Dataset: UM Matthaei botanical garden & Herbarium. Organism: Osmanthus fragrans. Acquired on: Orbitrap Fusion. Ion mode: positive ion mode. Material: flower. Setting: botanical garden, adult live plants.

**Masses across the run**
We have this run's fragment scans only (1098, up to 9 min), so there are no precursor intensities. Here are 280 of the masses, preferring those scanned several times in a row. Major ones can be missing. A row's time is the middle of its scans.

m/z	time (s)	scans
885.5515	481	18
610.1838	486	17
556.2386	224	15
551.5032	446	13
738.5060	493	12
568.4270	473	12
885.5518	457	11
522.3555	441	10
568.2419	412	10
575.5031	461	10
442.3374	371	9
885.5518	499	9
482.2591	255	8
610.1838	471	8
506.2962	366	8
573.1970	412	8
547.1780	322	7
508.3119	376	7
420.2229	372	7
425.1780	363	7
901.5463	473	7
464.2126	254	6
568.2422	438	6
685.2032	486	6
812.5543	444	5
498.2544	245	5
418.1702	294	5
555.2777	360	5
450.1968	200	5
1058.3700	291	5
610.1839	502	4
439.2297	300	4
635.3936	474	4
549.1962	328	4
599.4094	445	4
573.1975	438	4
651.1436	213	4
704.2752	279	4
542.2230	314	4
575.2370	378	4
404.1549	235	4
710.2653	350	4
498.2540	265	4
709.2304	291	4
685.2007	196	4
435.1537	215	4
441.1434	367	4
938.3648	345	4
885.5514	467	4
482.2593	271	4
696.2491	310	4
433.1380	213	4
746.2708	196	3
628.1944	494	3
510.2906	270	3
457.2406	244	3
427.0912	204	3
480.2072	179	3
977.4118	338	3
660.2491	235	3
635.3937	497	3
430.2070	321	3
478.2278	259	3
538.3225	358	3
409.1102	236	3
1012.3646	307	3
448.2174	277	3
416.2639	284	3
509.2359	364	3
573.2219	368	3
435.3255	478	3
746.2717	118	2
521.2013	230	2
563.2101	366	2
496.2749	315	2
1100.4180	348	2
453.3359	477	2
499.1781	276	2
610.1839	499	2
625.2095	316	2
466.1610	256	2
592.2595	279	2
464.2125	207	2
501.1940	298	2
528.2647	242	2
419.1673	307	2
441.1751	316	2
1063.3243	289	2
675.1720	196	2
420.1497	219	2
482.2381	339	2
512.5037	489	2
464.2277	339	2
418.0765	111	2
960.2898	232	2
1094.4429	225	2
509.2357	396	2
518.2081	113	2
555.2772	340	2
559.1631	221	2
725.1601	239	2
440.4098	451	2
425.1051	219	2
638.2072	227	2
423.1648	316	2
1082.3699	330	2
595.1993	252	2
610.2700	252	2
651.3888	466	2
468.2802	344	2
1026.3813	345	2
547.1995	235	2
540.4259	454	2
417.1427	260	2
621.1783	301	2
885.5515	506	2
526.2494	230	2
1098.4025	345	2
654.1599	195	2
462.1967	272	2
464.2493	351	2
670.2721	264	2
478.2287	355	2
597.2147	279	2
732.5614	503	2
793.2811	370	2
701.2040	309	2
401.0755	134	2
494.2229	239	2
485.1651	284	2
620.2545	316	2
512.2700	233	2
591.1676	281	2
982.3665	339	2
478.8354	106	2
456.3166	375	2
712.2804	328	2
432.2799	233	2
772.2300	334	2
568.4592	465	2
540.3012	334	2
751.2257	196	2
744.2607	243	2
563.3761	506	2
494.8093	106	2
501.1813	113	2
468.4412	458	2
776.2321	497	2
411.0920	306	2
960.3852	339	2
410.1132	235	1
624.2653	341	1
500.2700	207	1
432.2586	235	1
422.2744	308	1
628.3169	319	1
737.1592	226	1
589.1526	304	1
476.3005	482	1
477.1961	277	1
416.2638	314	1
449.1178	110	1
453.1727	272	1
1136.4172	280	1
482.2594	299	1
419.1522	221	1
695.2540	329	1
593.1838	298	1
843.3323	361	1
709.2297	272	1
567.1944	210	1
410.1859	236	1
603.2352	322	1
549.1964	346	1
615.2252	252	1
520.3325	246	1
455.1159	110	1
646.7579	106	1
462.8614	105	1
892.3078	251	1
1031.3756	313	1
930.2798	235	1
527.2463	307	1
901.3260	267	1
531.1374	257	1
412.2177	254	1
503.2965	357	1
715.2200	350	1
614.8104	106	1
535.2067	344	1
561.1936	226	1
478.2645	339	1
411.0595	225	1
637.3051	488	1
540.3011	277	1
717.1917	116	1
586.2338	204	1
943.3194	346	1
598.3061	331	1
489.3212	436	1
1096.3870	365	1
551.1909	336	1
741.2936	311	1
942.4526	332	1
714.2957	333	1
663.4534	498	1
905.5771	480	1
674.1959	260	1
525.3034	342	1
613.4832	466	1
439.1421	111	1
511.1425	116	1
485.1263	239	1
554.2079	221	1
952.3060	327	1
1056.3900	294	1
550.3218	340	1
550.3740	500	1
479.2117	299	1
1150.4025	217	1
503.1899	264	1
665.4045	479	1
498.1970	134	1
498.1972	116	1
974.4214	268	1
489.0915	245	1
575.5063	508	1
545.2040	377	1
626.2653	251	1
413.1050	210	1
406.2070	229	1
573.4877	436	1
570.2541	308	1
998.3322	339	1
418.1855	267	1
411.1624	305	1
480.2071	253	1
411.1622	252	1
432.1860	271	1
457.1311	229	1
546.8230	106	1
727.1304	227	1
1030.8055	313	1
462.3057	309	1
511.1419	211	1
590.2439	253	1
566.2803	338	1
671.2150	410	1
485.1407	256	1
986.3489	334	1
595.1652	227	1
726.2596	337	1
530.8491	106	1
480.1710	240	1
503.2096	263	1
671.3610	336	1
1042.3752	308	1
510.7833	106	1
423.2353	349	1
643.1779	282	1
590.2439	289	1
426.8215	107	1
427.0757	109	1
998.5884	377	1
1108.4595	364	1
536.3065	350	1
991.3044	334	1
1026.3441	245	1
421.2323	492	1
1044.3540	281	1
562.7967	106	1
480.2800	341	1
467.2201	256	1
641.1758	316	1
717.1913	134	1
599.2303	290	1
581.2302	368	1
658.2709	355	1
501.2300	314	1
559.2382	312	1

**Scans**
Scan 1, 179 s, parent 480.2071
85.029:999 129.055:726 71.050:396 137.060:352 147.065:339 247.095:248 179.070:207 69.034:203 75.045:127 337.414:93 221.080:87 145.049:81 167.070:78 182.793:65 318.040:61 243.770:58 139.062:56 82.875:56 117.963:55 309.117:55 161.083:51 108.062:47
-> C20H30O12, seen as [M+NH4]+. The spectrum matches Verbasoside, CC1OC(OC2C(O)C(CO)OC(OCCc3ccc(O)c(O)c3)C2O)C(O)C(O)C1O (MSI level 2). Isomers are not excluded. (Organic oxygen compounds / Organooxygen compounds).
Peak formulas, by exact mass: 221.080 C12H13O4+; 179.070 C10H11O3+; 167.070 C9H11O3+; 147.065 C6H11O4+; 145.049 C6H9O4+; 137.060 C8H9O2+; 129.055 C6H9O3+; 85.029 C4H5O2+; 75.045 C3H7O2+; 71.050 C4H7O+; 69.034 C4H5O+

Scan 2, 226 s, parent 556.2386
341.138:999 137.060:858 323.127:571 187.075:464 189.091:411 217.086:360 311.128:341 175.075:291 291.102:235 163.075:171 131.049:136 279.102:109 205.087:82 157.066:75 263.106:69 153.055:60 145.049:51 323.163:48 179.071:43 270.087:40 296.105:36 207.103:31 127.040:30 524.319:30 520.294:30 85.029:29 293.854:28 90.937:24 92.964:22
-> Level 2: C26H34O12 | [M+NH4]+ | COc1cc(C(O)C2COC(c3ccc(OC4OC(CO)C(O)C(O)C4O)c(OC)c3)C2CO)ccc1O The isomer olivil 4-O-glucopyranoside (COc1cc(CC2(O)COC(c3ccc(OC4OC(CO)C(O)C(O)C4O)c(OC)c3)C2CO)ccc1O) fits about as well. Belongs to Lignan glycosides.
Peak formulas, by exact mass: 291.102 C19H15O3+; 279.102 C18H15O3+; 217.086 C13H13O3+; 205.087 C12H13O3+; 189.091 C12H13O2+; 187.075 C12H11O2+; 175.075 C11H11O2+; 163.075 C10H11O2+; 157.066 C11H9O+; 153.055 C8H9O3+; 137.060 C8H9O2+

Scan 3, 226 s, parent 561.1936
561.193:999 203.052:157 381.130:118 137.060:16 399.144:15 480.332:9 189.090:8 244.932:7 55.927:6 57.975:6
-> Appears at about the same time as scan 2, and the two masses fit one molecule, C26H34O12, as [M+NH4]+ there and [M+Na]+ here. Without that clue: [M+Na]+ of C26H34O12; probably Tanegoside (Not validated), COc1cc(C2OCC(C(OC3OC(CO)C(O)C(O)C3O)c3ccc(O)c(OC)c3)C2CO)ccc1O or a near isomer. (p = 0.84). Likely class: Lignan glycosides.
Peak formulas, by exact mass: 561.193 C26H34NaO12+ (precursor); 399.144 C22H23O7+; 381.130 C20H22NaO6+; 203.052 C6H12NaO6+; 189.090 C12H13O2+; 137.060 C8H9O2+
Structure candidates for C26H34O12 [M+Na]+, most likely first: Tanegoside (Not validated), COc1cc(C2OCC(C(OC3OC(CO)C(O)C(O)C3O)c3ccc(O)c(OC)c3)C2CO)ccc1O: 18%; something else: 82%

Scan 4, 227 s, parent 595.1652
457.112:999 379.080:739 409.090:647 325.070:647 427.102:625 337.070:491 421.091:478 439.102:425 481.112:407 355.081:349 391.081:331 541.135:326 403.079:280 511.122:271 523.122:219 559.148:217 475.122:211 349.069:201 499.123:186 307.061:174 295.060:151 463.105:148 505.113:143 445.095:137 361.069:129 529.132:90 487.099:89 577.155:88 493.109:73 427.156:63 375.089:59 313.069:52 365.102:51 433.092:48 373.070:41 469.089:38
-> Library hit: Vicenin 2; C27H30O15; [M+H]+; O=c1cc(-c2ccc(O)cc2)oc2c(C3OC(CO)C(O)C(O)C3O)c(O)c(C3OC(CO)C(O)C(O)C3O)c(O)c12. Compound class: Phenylpropanoids and polyketides / Flavonoids.
Peak formulas, by exact mass: 541.135 C27H25O12+ (3 H2O lost); 523.122 C27H23O11+; 511.122 C26H23O11+; 505.113 C27H21O10+; 499.123 C25H23O11+; 481.112 C25H21O10+; 457.112 C23H21O10+; 433.092 C24H17O8+; 427.102 C22H19O9+; 365.102 C21H17O6+; 355.081 C19H15O7+; 337.070 C19H13O6+; 325.070 C18H13O6+; 307.061 C18H11O5+; 295.060 C17H11O5+

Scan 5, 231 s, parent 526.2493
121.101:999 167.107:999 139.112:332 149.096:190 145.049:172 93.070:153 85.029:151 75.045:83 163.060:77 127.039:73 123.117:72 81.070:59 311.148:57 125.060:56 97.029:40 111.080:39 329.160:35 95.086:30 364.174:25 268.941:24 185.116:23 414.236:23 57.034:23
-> [M+NH4]+ of C22H36O13; a weak lead is CC(=CCOC1OC(CO)C(O)C(O)C1O)CCC=C(C)C(=O)OC1OC(CO)C(O)C(O)C1O or something close to it. (p = 0.51).
Peak formulas, by exact mass: 167.107 C10H15O2+; 163.060 C6H11O5+; 149.096 C10H13O+; 145.049 C6H9O4+; 139.112 C9H15O+; 127.039 C6H7O3+; 125.060 C7H9O2+; 123.117 C9H15+; 121.101 C9H13+; 93.070 C7H9+; 85.029 C4H5O2+; 81.070 C6H9+; 75.045 C3H7O2+
Structure candidates for C22H36O13 [M+NH4]+, most likely first: CC(=CCOC1OC(CO)C(O)C(O)C1O)CCC=C(C)C(=O)OC1OC(CO)C(O)C(O)C1O: 20%; 6-O-Oleuropeoylsucrose, CC(C)(O)C1CC=C(C(=O)OCC2OC(OC3(CO)OC(CO)C(O)C3O)C(O)C(O)C2O)CC1: 3%; something else: 77%

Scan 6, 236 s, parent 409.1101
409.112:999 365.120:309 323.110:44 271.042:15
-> [M+Na]+ of C17H22O10; a weak lead is O=C(O)CC(=O)OCC1OC(OCCc2ccc(O)cc2)C(O)C(O)C1O or something close to it. (p = 0.52).
Peak formulas, by exact mass: 409.112 C17H22NaO10+ (precursor); 365.120 C16H22NaO8+ (CO2 lost); 323.110 C14H20NaO7+ (C3H2O3 lost); 271.042 C9H12NaO8+
Structure candidates for C17H22O10 [M+Na]+, most likely first: O=C(O)CC(=O)OCC1OC(OCCc2ccc(O)cc2)C(O)C(O)C1O: 40%; O=C(O)CC(=O)OCC1OC(Oc2ccc(CCO)cc2)C(O)C(O)C1O (in silico): 5%; something else: 55%

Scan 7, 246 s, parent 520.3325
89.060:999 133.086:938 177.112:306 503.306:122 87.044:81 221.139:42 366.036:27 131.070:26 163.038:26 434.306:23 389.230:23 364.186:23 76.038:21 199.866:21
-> [M+NH4]+, C22H46O12, OCCOCCOCCOCCOCCOCCOCCOCCOCCOCCOCCO, undecaethylene glycol [level 2]. Class: Organic oxygen compounds > Organooxygen compounds.
Peak formulas, by exact mass: 503.306 C22H47O12+ (NH3 lost); 221.139 C10H21O5+ (piece *CCOCCOCCOCCOCCO); 177.112 C8H17O4+ (piece *CCOCCOCCOCCO); 133.086 C6H13O3+ (piece *CCOCCOCCO); 131.070 C6H11O3+; 89.060 C4H9O2+ (piece *CCOCCO); 87.044 C4H7O2+

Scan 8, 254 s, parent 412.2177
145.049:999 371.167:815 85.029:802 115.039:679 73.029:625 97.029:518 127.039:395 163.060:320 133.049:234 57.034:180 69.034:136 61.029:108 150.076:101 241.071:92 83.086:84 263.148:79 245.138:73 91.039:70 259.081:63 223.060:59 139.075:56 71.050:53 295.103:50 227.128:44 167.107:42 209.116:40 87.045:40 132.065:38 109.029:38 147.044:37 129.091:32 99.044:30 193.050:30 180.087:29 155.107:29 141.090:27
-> C17H30O10, seen as [M+NH4]+. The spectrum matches 3-Hexenylvicianoside, CCC=CCCOC1OC(COC2OCC(O)C(O)C2O)C(O)C(O)C1O (MSI level 2). A positional isomer or stereoisomer could give the same spectrum. Class: Fatty Acyls.
Peak formulas, by exact mass: 295.103 C11H19O9+; 263.148 C12H23O6+; 245.138 C12H21O5+; 223.060 C11H11O5+; 209.116 C12H17O3+; 193.050 C10H9O4+; 163.060 C6H11O5+; 150.076 C5H12NO4+; 145.049 C6H9O4+; 141.090 C8H13O2+; 139.075 C8H11O2+; 133.049 C5H9O4+; 129.091 C7H13O2+; 127.039 C6H7O3+; 115.039 C5H7O3+; 109.029 C6H5O2+; 99.044 C5H7O2+; 97.029 C5H5O2+; 91.039 C3H7O3+; 85.029 C4H5O2+; 83.086 C6H11+; 73.029 C3H5O2+; 71.050 C4H7O+; 69.034 C4H5O+; 61.029 C2H5O2+; 57.034 C3H5O+

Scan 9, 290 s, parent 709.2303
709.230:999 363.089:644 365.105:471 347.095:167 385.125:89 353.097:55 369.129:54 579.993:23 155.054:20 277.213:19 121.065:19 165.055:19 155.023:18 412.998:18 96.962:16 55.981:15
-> C31H42O17, [M+Na]+: Excelside b or an isomer (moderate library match). CC=C1C(OC2OC(COC3OC(CO)C(O)C(O)C3O)C(O)C(O)C2O)OC=C(C(=O)OC)C1CC(=O)OCCc1ccc(O)cc1. (Lipids and lipid-like molecules / Prenol lipids).
Peak formulas, by exact mass: 709.230 C31H42NaO17+ (precursor); 385.125 C19H22NaO7+; 365.105 C12H22NaO11+; 363.089 C12H20NaO11+; 347.095 C12H20NaO10+; 165.055 C9H9O3+; 121.065 C8H9O+

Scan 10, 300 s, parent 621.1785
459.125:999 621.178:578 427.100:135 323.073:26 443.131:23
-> [M+Na]+ of C27H34O15; a weak lead is 10-Acetoxyoleuropein, COC(=O)C1=COC(OC2OC(CO)C(O)C(O)C2O)C(=CCOC(C)=O)C1CC(=O)OCCc1ccc(O)c(O)c1 or something close to it. (p = 0.60). Likely class: Prenol lipids.
Peak formulas, by exact mass: 621.178 C27H34NaO15+ (precursor); 459.125 C21H24NaO10+; 427.100 C20H20NaO9+

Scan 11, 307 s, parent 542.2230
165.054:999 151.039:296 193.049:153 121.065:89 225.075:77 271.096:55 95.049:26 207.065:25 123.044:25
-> [M+NH4]+ of C25H32O12; a weak lead is Ligstroside, CC=C1C(OC2OC(CO)C(O)C(O)C2O)OC=C(C(=O)OC)C1CC(=O)OCCc1ccc(O)cc1 or something close to it. (p = 0.52). Likely class: Prenol lipids.
Peak formulas, by exact mass: 271.096 C16H15O4+; 225.075 C11H13O5+; 193.049 C10H9O4+; 165.054 C9H9O3+; 151.039 C8H7O3+; 121.065 C8H9O+
Structure candidates for C25H32O12 [M+NH4]+, most likely first: Ligstroside, CC=C1C(OC2OC(CO)C(O)C(O)C2O)OC=C(C(=O)OC)C1CC(=O)OCCc1ccc(O)cc1: 24%; CC=C1C(OC2OC(CO)C(O)C(O)C2O)OC=C(C(=O)OC)C1CC(=O)Oc1ccc(CCO)cc1: 9%; something else: 67%

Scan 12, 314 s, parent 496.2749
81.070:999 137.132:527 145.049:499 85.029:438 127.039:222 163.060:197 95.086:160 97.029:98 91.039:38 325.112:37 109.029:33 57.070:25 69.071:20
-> [M+NH4]+ of C22H38O11; a weak lead is Jasminoside N, CC(C)=CCCC(C)=CCOC1OC(COC2OC(CO)C(O)C(O)C2O)C(O)C(O)C1O or something close to it. (p = 0.51). Likely class: Prenol lipids.
Peak formulas, by exact mass: 163.060 C6H11O5+; 145.049 C6H9O4+; 137.132 C10H17+; 127.039 C6H7O3+; 97.029 C5H5O2+; 95.086 C7H11+; 85.029 C4H5O2+; 81.070 C6H9+
Structure candidates for C22H38O11 [M+NH4]+, most likely first: Jasminoside N, CC(C)=CCCC(C)=CCOC1OC(COC2OC(CO)C(O)C(O)C2O)C(O)C(O)C1O: 12%; C=CC(C)(CCC=C(C)C)OC1OC(CO)C(OC2OC(CO)C(O)C(O)C2O)C(O)C1O: 9%; CC(C)=CCCC(C)=CCOC1OC(CO)C(OC2OC(CO)C(O)C(O)C2O)C(O)C1O: 6%; C=CC(C)(CCC=C(C)C)OC1OC(COC2OC(CO)C(O)C(O)C2O)C(O)C(O)C1O (in silico): 3%; something else: 70%

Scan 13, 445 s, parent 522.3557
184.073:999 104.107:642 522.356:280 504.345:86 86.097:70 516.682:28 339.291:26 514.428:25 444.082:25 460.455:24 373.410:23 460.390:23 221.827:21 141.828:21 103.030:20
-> Fragments are those of a lysophosphatidylcholine. Mass fits LPC 18:1, C26H52NO7P, as [M+H]+.
Peak formulas, by exact mass: 522.356 C26H53NO7P+ (precursor); 504.345 C26H51NO6P+ (H2O lost); 184.073 C5H15NO4P+; 104.107 C5H14NO+; 86.097 C5H12N+

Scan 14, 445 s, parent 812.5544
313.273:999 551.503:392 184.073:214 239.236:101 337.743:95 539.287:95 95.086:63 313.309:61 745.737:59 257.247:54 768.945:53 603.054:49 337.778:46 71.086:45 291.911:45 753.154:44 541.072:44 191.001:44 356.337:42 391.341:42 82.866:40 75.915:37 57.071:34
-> Lipid: SQDG 16:0_16:0 (C41H78O12S, [M+NH4]+).
Peak formulas, by exact mass: 551.503 C35H67O4+; 539.287 C25H47O10S+; 391.341 C22H47O5+; 313.309 C20H41O2+; 313.273 C19H37O3+; 257.247 C16H33O2+; 239.236 C16H31O+; 191.001 C6H7O5S+; 95.086 C7H11+; 71.086 C5H11+

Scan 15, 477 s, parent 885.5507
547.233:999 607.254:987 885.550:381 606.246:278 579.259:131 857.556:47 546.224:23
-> [M+H]+ of C55H72N4O6; a weak lead is Pheophytin-b, C=Cc1c(C)c2cc3nc(c4c5[nH]c(cc6nc(cc1[nH]2)C(C=O)=C6CC)c(C)c5C(=O)C4C(=O)OC)C(CCC(=O)OCC=C(C)CCCC(C)CCCC(C)CCCC(C)C)C3C or something close to it. (p = 0.67). Likely class: Tetrapyrroles and derivatives.
Peak formulas, by exact mass: 885.550 C55H73N4O6+ (precursor); 857.556 C54H73N4O5+ (CO lost); 607.254 C35H35N4O6+; 606.246 C35H34N4O6+•; 579.259 C34H35N4O5+; 547.233 C33H31N4O4+

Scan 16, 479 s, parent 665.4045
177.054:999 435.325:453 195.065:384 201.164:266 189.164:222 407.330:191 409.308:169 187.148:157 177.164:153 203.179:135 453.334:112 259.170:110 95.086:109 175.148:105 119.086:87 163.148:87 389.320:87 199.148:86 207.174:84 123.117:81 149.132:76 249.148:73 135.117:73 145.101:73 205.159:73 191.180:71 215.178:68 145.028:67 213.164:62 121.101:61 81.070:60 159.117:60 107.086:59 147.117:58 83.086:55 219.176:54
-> [M+H]+ of C40H56O8; a weak lead is 3-O-trans-Feruloyleuscaphic acid, COc1cc(C=CC(=O)OC2C(O)CC3(C)C(CCC4(C)C3CC=C3C5C(C(=O)O)(CCC(C)C5(C)O)CCC34C)C2(C)C)ccc1O or something close to it. (p = 0.52). Likely class: Prenol lipids.
Peak formulas, by exact mass: 435.325 C30H43O2+; 407.330 C29H43O+; 389.320 C29H41+; 259.170 C17H23O2+; 249.148 C15H21O3+; 213.164 C16H21+; 207.174 C14H23O+; 205.159 C14H21O+; 203.179 C15H23+; 201.164 C15H21+; 199.148 C15H19+; 195.065 C10H11O4+; 191.180 C14H23+; 189.164 C14H21+; 187.148 C14H19+; 177.164 C13H21+; 177.054 C10H9O3+; 175.148 C13H19+; 163.148 C12H19+; 159.117 C12H15+; 149.132 C11H17+; 147.117 C11H15+; 145.101 C11H13+; 145.028 C9H5O2+; 135.117 C10H15+; 123.117 C9H15+; 121.101 C9H13+; 119.086 C9H11+; 107.086 C8H11+; 95.086 C7H11+; 83.086 C6H11+; 81.070 C6H9+
Structure candidates for C40H56O8 [M+H]+, most likely first: 3-O-trans-Feruloyleuscaphic acid, COc1cc(C=CC(=O)OC2C(O)CC3(C)C(CCC4(C)C3CC=C3C5C(C(=O)O)(CCC(C)C5(C)O)CCC34C)C2(C)C)ccc1O: 14%; COc1cc(C=CC(=O)OCC2(C)C(O)CCC3(C)C2CCC2(C)C3CC=C3C4C(C(=O)O)(CCC(C)C4(C)O)CCC32C)ccc1O: 13%; something else: 73%

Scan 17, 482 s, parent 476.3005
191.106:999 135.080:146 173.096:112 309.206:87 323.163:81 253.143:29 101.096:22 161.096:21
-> [M+NH4]+ of C27H38O6, probably CCCCOCCOCC(O)COc1ccc(C(C)(C)c2ccc(OCC3CO3)cc2)cc1. (p = 0.78). Likely class: Benzene and substituted derivatives.
Peak formulas, by exact mass: 309.206 C18H29O4+ (piece *C(C)(C)c1ccc(OCC(O)COCCOCCCC)cc1); 191.106 C12H15O2+ (piece *C(C)(C)c1ccc(OCC2CO2)cc1); 173.096 C12H13O+; 135.080 C9H11O+
Structure candidates for C27H38O6 [M+NH4]+, most likely first: CCCCOCCOCC(O)COc1ccc(C(C)(C)c2ccc(OCC3CO3)cc2)cc1: 78%; something else: 22%

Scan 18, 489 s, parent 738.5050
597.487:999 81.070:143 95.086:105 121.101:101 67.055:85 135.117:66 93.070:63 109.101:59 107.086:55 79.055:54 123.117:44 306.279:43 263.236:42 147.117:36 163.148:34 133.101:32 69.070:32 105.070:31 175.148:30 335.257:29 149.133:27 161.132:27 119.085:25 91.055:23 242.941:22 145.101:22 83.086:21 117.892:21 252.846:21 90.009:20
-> Lipid: PE 36:5 (C41H72NO8P, [M+H]+).
Peak formulas, by exact mass: 597.487 C39H65O4+; 306.279 C20H36NO+; 263.236 C18H31O+; 135.117 C10H15+; 123.117 C9H15+; 121.101 C9H13+; 109.101 C8H13+; 107.086 C8H11+; 95.086 C7H11+; 93.070 C7H9+; 81.070 C6H9+; 79.055 C6H7+; 67.055 C5H7+

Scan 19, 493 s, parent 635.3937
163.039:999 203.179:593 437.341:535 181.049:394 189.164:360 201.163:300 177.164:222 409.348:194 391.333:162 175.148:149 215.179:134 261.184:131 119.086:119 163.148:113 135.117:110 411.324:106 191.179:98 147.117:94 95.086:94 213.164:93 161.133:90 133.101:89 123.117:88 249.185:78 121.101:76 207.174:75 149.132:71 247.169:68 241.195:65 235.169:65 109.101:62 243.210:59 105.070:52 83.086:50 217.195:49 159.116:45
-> [M+H]+ of C39H54O7; a weak lead is CC1(C)CCC2(C(=O)O)CCC3(C)C(=CCC4C5(C)CC(O)C(OC(=O)C=Cc6ccc(O)c(O)c6)C(C)(C)C5CCC43C)C2C1 or something close to it. (p = 0.50). Likely class: Prenol lipids.
Peak formulas, by exact mass: 437.341 C30H45O2+; 261.184 C17H25O2+; 249.185 C16H25O2+; 247.169 C16H23O2+; 243.210 C18H27+; 241.195 C18H25+; 235.169 C15H23O2+; 217.195 C16H25+; 215.179 C16H23+; 213.164 C16H21+; 207.174 C14H23O+; 203.179 C15H23+; 201.163 C15H21+; 191.179 C14H23+; 189.164 C14H21+; 181.049 C9H9O4+; 177.164 C13H21+; 175.148 C13H19+; 163.148 C12H19+; 163.039 C9H7O3+; 161.133 C12H17+; 159.116 C12H15+; 149.132 C11H17+; 147.117 C11H15+; 135.117 C10H15+; 133.101 C10H13+; 123.117 C9H15+; 121.101 C9H13+; 119.086 C9H11+; 109.101 C8H13+; 105.070 C8H9+; 95.086 C7H11+; 83.086 C6H11+

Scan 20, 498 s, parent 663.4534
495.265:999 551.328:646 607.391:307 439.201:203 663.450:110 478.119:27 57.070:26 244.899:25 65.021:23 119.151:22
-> [M+H]+ of C42H63O4P, probably Tris(2,4-di-tert-butylphenyl)phosphate, CC(C)(C)c1ccc(OP(=O)(Oc2ccc(C(C)(C)C)cc2C(C)(C)C)Oc2ccc(C(C)(C)C)cc2C(C)(C)C)c(C(C)(C)C)c1. (p = 0.80). Likely class: Organic phosphoric acids and derivatives.
Peak formulas, by exact mass: 663.450 C42H64O4P+ (precursor); 607.391 C38H56O4P+ (C4H8 lost); 551.328 C34H48O4P+; 495.265 C30H40O4P+
Structure candidates for C42H63O4P [M+H]+, most likely first: Tris(2,4-di-tert-butylphenyl)phosphate, CC(C)(C)c1ccc(OP(=O)(Oc2ccc(C(C)(C)C)cc2C(C)(C)C)Oc2ccc(C(C)(C)C)cc2C(C)(C)C)c(C(C)(C)C)c1: 80%; tris(3,5-ditert-butylphenyl) phosphate, CC(C)(C)c1cc(OP(=O)(Oc2cc(C(C)(C)C)cc(C(C)(C)C)c2)Oc2cc(C(C)(C)C)cc(C(C)(C)C)c2)cc(C(C)(C)C)c1: 4%; something else: 16%

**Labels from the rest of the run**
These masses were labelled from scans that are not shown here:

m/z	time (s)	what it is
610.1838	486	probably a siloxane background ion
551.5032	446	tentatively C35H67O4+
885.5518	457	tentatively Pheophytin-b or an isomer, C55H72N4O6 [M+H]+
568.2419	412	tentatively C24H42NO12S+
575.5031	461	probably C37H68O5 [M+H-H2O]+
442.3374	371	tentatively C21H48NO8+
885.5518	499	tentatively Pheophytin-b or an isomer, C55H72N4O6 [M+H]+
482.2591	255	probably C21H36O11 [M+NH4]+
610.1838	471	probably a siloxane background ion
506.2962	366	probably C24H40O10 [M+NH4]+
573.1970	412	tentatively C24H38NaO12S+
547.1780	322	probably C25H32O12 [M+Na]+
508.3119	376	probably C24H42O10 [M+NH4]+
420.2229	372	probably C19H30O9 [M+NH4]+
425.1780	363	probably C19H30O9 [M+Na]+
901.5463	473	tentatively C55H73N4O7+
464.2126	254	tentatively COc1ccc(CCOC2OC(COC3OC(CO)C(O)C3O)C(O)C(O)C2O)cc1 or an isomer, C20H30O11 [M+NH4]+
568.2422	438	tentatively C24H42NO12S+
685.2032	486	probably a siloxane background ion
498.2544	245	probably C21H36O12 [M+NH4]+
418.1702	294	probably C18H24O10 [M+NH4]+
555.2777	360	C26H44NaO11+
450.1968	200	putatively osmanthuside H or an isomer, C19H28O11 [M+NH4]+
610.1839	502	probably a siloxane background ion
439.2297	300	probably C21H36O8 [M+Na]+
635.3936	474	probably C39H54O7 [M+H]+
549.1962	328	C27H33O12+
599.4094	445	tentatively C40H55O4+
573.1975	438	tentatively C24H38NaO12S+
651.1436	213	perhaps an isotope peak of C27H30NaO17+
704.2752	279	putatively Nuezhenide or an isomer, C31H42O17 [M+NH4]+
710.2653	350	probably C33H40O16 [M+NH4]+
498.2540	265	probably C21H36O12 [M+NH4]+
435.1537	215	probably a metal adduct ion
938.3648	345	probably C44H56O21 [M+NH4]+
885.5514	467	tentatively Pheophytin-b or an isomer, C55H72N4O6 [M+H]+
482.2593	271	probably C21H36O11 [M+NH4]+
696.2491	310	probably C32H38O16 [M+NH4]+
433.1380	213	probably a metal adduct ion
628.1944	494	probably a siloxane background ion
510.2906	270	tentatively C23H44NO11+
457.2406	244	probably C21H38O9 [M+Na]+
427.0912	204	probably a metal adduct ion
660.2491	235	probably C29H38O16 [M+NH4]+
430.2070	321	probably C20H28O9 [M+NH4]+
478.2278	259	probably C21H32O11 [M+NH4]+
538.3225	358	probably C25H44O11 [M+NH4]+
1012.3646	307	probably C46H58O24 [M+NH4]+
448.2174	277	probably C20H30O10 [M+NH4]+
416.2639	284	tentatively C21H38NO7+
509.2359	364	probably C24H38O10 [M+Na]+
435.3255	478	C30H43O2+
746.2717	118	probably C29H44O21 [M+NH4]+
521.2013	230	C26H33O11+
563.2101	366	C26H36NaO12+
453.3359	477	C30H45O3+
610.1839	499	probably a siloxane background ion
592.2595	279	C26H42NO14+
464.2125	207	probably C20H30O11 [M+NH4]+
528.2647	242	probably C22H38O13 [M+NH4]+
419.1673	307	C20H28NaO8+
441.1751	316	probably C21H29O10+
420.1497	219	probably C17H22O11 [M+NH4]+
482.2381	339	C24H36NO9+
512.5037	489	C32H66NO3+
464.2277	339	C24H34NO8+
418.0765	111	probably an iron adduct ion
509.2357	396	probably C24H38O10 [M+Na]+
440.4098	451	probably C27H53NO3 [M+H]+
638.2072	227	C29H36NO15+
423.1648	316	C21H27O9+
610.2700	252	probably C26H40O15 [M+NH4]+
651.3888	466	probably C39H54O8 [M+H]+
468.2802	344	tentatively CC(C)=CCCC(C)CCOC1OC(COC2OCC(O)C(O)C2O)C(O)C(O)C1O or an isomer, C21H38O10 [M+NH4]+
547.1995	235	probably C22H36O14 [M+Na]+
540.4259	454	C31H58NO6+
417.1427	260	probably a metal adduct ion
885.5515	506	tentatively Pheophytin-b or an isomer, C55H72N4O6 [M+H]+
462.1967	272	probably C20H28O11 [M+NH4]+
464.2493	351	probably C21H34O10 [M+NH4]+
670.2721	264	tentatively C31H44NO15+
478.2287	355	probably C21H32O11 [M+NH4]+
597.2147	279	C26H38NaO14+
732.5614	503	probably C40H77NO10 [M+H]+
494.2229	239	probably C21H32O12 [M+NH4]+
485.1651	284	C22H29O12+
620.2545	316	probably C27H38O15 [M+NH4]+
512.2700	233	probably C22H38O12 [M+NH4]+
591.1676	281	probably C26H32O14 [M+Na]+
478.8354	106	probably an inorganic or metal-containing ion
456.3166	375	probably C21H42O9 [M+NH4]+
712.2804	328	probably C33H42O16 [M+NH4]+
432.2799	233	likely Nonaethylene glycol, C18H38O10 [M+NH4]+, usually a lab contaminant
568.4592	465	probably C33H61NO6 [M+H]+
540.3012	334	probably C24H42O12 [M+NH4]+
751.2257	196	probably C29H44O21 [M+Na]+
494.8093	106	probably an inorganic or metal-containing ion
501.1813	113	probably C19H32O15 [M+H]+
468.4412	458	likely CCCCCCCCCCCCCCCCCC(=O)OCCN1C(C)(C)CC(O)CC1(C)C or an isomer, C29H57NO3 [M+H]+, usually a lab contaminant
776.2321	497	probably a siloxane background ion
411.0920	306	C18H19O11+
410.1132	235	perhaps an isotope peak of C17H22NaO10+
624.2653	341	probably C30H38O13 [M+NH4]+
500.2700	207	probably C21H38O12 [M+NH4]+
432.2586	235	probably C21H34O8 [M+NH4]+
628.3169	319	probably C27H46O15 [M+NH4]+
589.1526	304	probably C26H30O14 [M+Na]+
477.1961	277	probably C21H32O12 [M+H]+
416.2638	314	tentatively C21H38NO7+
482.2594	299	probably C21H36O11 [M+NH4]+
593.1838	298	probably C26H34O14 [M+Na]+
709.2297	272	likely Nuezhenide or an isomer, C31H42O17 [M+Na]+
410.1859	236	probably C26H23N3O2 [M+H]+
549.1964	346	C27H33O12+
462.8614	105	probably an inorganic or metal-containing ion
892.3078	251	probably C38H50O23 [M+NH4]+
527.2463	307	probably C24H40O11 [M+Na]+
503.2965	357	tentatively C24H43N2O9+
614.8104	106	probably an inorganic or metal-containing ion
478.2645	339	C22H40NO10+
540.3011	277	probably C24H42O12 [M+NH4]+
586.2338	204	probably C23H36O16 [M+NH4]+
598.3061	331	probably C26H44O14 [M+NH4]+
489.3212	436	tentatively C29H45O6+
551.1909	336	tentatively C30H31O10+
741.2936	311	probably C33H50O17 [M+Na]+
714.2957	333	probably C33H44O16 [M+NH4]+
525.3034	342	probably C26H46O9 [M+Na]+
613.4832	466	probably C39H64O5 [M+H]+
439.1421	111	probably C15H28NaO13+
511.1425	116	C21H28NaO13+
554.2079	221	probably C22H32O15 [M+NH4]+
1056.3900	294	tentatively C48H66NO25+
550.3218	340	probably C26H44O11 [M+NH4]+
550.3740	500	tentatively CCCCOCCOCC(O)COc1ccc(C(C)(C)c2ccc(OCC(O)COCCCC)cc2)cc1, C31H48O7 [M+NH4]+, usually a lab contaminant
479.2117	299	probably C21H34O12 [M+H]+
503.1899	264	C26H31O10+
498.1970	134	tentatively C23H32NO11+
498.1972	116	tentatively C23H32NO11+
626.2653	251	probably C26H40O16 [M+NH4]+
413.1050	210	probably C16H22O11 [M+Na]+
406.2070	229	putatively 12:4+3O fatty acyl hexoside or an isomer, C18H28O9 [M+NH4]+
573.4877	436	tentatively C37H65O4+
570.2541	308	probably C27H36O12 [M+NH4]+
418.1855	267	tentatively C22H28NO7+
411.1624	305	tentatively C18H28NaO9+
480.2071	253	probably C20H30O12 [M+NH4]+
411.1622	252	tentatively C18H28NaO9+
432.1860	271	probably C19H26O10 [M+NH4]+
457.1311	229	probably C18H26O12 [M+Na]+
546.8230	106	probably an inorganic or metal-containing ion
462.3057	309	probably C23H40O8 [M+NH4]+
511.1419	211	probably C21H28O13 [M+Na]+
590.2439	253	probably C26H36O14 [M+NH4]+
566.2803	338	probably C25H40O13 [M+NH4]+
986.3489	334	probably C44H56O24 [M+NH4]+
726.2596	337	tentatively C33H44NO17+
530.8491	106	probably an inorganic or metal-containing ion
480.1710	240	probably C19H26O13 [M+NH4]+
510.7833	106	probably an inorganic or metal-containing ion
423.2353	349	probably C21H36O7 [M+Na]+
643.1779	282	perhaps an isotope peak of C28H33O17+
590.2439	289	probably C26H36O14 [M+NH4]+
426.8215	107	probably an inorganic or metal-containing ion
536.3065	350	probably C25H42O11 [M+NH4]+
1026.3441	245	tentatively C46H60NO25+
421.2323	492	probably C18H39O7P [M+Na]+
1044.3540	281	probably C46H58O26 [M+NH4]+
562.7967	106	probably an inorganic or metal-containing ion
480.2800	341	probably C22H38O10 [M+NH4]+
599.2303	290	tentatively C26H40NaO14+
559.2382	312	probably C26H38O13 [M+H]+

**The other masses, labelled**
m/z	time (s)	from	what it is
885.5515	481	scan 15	tentatively Pheophytin-b or an isomer, C55H72N4O6 [M+H]+
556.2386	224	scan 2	putatively COc1cc(C(O)C2COC(c3ccc(OC4OC(CO)C(O)C(O)C4O)c(OC)c3)C2CO)ccc1O or an isomer, C26H34O12 [M+NH4]+
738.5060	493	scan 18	PE 36:5, C41H72NO8P [M+H]+
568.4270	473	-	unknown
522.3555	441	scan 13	LPC 18:1, C26H52NO7P [M+H]+
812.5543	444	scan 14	SQDG 16:0_16:0, C41H78O12S [M+NH4]+
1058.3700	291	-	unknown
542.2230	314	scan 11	tentatively Ligstroside or an isomer, C25H32O12 [M+NH4]+
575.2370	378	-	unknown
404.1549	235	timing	probably [M+NH4]+ of the molecule that gives 409.1102 (C17H22O10)
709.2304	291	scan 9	tentatively Excelside b or an isomer, C31H42O17 [M+Na]+
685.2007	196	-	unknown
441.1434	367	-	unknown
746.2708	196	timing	probably [M+NH4]+ of the molecule that gives 751.2257 (C29H44O21)
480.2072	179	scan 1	putatively Verbasoside or an isomer, C20H30O12 [M+NH4]+
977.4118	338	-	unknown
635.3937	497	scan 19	tentatively CC1(C)CCC2(C(=O)O)CCC3(C)C(=CCC4C5(C)CC(O)C(OC(=O)C=Cc6ccc(O)c(O)c6)C(C)(C)C5CCC43C)C2C1 or an isomer, C39H54O7 [M+H]+
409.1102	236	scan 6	tentatively O=C(O)CC(=O)OCC1OC(OCCc2ccc(O)cc2)C(O)C(O)C1O or an isomer, C17H22O10 [M+Na]+
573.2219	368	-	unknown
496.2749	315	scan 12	tentatively Jasminoside N or an isomer, C22H38O11 [M+NH4]+
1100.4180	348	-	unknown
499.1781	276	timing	probably [M+Na]+ of the molecule that gives 477.1961 (C21H32O12)
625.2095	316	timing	probably [M+Na]+ of the molecule that gives 620.2545 (C27H38O15)
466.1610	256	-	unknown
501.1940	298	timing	probably [M+Na]+ of the molecule that gives 479.2117 (C21H34O12)
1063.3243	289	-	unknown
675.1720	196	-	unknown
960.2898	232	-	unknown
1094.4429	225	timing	probably [2M+NH4]+ of the molecule that gives 556.2386 (C26H34O12)
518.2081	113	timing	probably [M+NH4]+ of the molecule that gives 501.1813 (C19H32O15)
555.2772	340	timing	probably [M+Na]+ of the molecule that gives 550.3218 (C26H44O11)
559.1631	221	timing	probably [M+Na]+ of the molecule that gives 554.2079 (C22H32O15)
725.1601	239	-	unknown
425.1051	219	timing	probably [M+Na]+ of the molecule that gives 420.1497 (C17H22O11)
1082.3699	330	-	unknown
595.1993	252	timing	probably [M+Na]+ of the molecule that gives 590.2439 (C26H36O14)
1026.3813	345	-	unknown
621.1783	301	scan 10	tentatively 10-Acetoxyoleuropein or an isomer, C27H34O15 [M+Na]+
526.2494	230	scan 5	tentatively CC(=CCOC1OC(CO)C(O)C(O)C1O)CCC=C(C)C(=O)OC1OC(CO)C(O)C(O)C1O or an isomer, C22H36O13 [M+NH4]+
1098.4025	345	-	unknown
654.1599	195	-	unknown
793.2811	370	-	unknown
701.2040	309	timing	probably [M+Na]+ of the molecule that gives 696.2491 (C32H38O16)
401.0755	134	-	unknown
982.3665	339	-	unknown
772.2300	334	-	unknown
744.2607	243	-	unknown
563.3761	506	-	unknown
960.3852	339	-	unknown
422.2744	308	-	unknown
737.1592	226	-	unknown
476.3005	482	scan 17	likely CCCCOCCOCC(O)COc1ccc(C(C)(C)c2ccc(OCC3CO3)cc2)cc1, C27H38O6 [M+NH4]+, usually a lab contaminant
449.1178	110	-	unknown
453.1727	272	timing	probably [M+Na]+ of the molecule that gives 448.2174 (C20H30O10)
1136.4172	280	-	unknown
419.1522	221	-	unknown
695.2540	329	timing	probably [M+H]+ of the molecule that gives 712.2804 (C33H42O16)
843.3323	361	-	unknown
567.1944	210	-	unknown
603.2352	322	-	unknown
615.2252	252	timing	probably [M+Na]+ of the molecule that gives 610.2700 (C26H40O15)
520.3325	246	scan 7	putatively undecaethylene glycol, C22H46O12 [M+NH4]+, usually a lab contaminant
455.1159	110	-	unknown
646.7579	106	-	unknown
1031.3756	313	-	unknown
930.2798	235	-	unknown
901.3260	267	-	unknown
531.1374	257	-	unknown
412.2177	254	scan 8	putatively 3-Hexenylvicianoside or an isomer, C17H30O10 [M+NH4]+
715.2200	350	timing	probably [M+Na]+ of the molecule that gives 710.2653 (C33H40O16)
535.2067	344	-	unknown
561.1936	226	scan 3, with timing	likely Tanegoside (Not validated) or an isomer, C26H34O12 [M+Na]+, though it may just be [M+Na]+ of the molecule that gives 556.2386 (C26H34O12)
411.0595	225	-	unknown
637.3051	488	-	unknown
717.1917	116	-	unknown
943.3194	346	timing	probably [M+Na]+ of the molecule that gives 938.3648 (C44H56O21)
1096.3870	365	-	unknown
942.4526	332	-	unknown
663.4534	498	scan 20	likely Tris(2,4-di-tert-butylphenyl)phosphate, C42H63O4P [M+H]+, usually a lab contaminant
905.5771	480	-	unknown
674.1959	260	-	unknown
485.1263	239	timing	probably [M+Na]+ of the molecule that gives 480.1710 (C19H26O13)
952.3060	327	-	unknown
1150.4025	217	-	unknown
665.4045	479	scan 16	tentatively 3-O-trans-Feruloyleuscaphic acid or an isomer, C40H56O8 [M+H]+
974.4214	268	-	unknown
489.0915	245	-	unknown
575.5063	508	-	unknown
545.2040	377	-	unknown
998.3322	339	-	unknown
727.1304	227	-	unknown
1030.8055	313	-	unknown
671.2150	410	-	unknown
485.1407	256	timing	probably [M+K]+ of the molecule that gives 464.2126 (C20H30O11)
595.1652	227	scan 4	putatively Vicenin 2, C27H30O15 [M+H]+
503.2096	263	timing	probably [M+Na]+ of the molecule that gives 498.2540 (C21H36O12)
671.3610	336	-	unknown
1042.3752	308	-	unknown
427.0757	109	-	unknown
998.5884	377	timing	probably [2M+NH4]+ of the molecule that gives 508.3119 (C24H42O10)
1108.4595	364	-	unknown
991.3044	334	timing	probably [M+Na]+ of the molecule that gives 986.3489 (C44H56O24)
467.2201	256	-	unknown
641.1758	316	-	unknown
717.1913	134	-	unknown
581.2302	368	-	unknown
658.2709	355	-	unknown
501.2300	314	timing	probably [M+Na]+ of the molecule that gives 496.2749 (tentatively Jasminoside N or an isomer)

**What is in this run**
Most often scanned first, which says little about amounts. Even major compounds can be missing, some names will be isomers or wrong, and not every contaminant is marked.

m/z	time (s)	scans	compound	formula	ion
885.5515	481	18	tentatively Pheophytin-b or an isomer	C55H72N4O6	[M+H]+
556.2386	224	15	putatively COc1cc(C(O)C2COC(c3ccc(OC4OC(CO)C(O)C(O)C4O)c(OC)c3)C2CO)ccc1O or an isomer	C26H34O12	[M+NH4]+
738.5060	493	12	PE 36:5	C41H72NO8P	[M+H]+
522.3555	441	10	LPC 18:1	C26H52NO7P	[M+H]+
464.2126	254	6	tentatively COc1ccc(CCOC2OC(COC3OC(CO)C(O)C3O)C(O)C(O)C2O)cc1 or an isomer	C20H30O11	[M+NH4]+
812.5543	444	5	SQDG 16:0_16:0	C41H78O12S	[M+NH4]+
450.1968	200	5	putatively osmanthuside H or an isomer	C19H28O11	[M+NH4]+
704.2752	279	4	putatively Nuezhenide or an isomer	C31H42O17	[M+NH4]+
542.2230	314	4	tentatively Ligstroside or an isomer	C25H32O12	[M+NH4]+
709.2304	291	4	tentatively Excelside b or an isomer	C31H42O17	[M+Na]+
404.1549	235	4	tentatively O=C(O)CC(=O)OCC1OC(OCCc2ccc(O)cc2)C(O)C(O)C1O or an isomer	C17H22O10	probably [M+NH4]+
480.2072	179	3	putatively Verbasoside or an isomer	C20H30O12	[M+NH4]+
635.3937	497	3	tentatively CC1(C)CCC2(C(=O)O)CCC3(C)C(=CCC4C5(C)CC(O)C(OC(=O)C=Cc6ccc(O)c(O)c6)C(C)(C)C5CCC43C)C2C1 or an isomer	C39H54O7	[M+H]+
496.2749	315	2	tentatively Jasminoside N or an isomer	C22H38O11	[M+NH4]+
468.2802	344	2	tentatively CC(C)=CCCC(C)CCOC1OC(COC2OCC(O)C(O)C2O)C(O)C(O)C1O or an isomer	C21H38O10	[M+NH4]+
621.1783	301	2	tentatively 10-Acetoxyoleuropein or an isomer	C27H34O15	[M+Na]+
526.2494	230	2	tentatively CC(=CCOC1OC(CO)C(O)C(O)C1O)CCC=C(C)C(=O)OC1OC(CO)C(O)C(O)C1O or an isomer	C22H36O13	[M+NH4]+
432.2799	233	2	likely Nonaethylene glycol, usually a lab contaminant	C18H38O10	[M+NH4]+
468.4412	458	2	likely CCCCCCCCCCCCCCCCCC(=O)OCCN1C(C)(C)CC(O)CC1(C)C or an isomer, usually a lab contaminant	C29H57NO3	[M+H]+
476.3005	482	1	likely CCCCOCCOCC(O)COc1ccc(C(C)(C)c2ccc(OCC3CO3)cc2)cc1, usually a lab contaminant	C27H38O6	[M+NH4]+
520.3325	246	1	putatively undecaethylene glycol, usually a lab contaminant	C22H46O12	[M+NH4]+
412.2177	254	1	putatively 3-Hexenylvicianoside or an isomer	C17H30O10	[M+NH4]+
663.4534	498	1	likely Tris(2,4-di-tert-butylphenyl)phosphate, usually a lab contaminant	C42H63O4P	[M+H]+
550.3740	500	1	tentatively CCCCOCCOCC(O)COc1ccc(C(C)(C)c2ccc(OCC(O)COCCCC)cc2)cc1, usually a lab contaminant	C31H48O7	[M+NH4]+
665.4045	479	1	tentatively 3-O-trans-Feruloyleuscaphic acid or an isomer	C40H56O8	[M+H]+
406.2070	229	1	putatively 12:4+3O fatty acyl hexoside or an isomer	C18H28O9	[M+NH4]+
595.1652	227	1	putatively Vicenin 2	C27H30O15	[M+H]+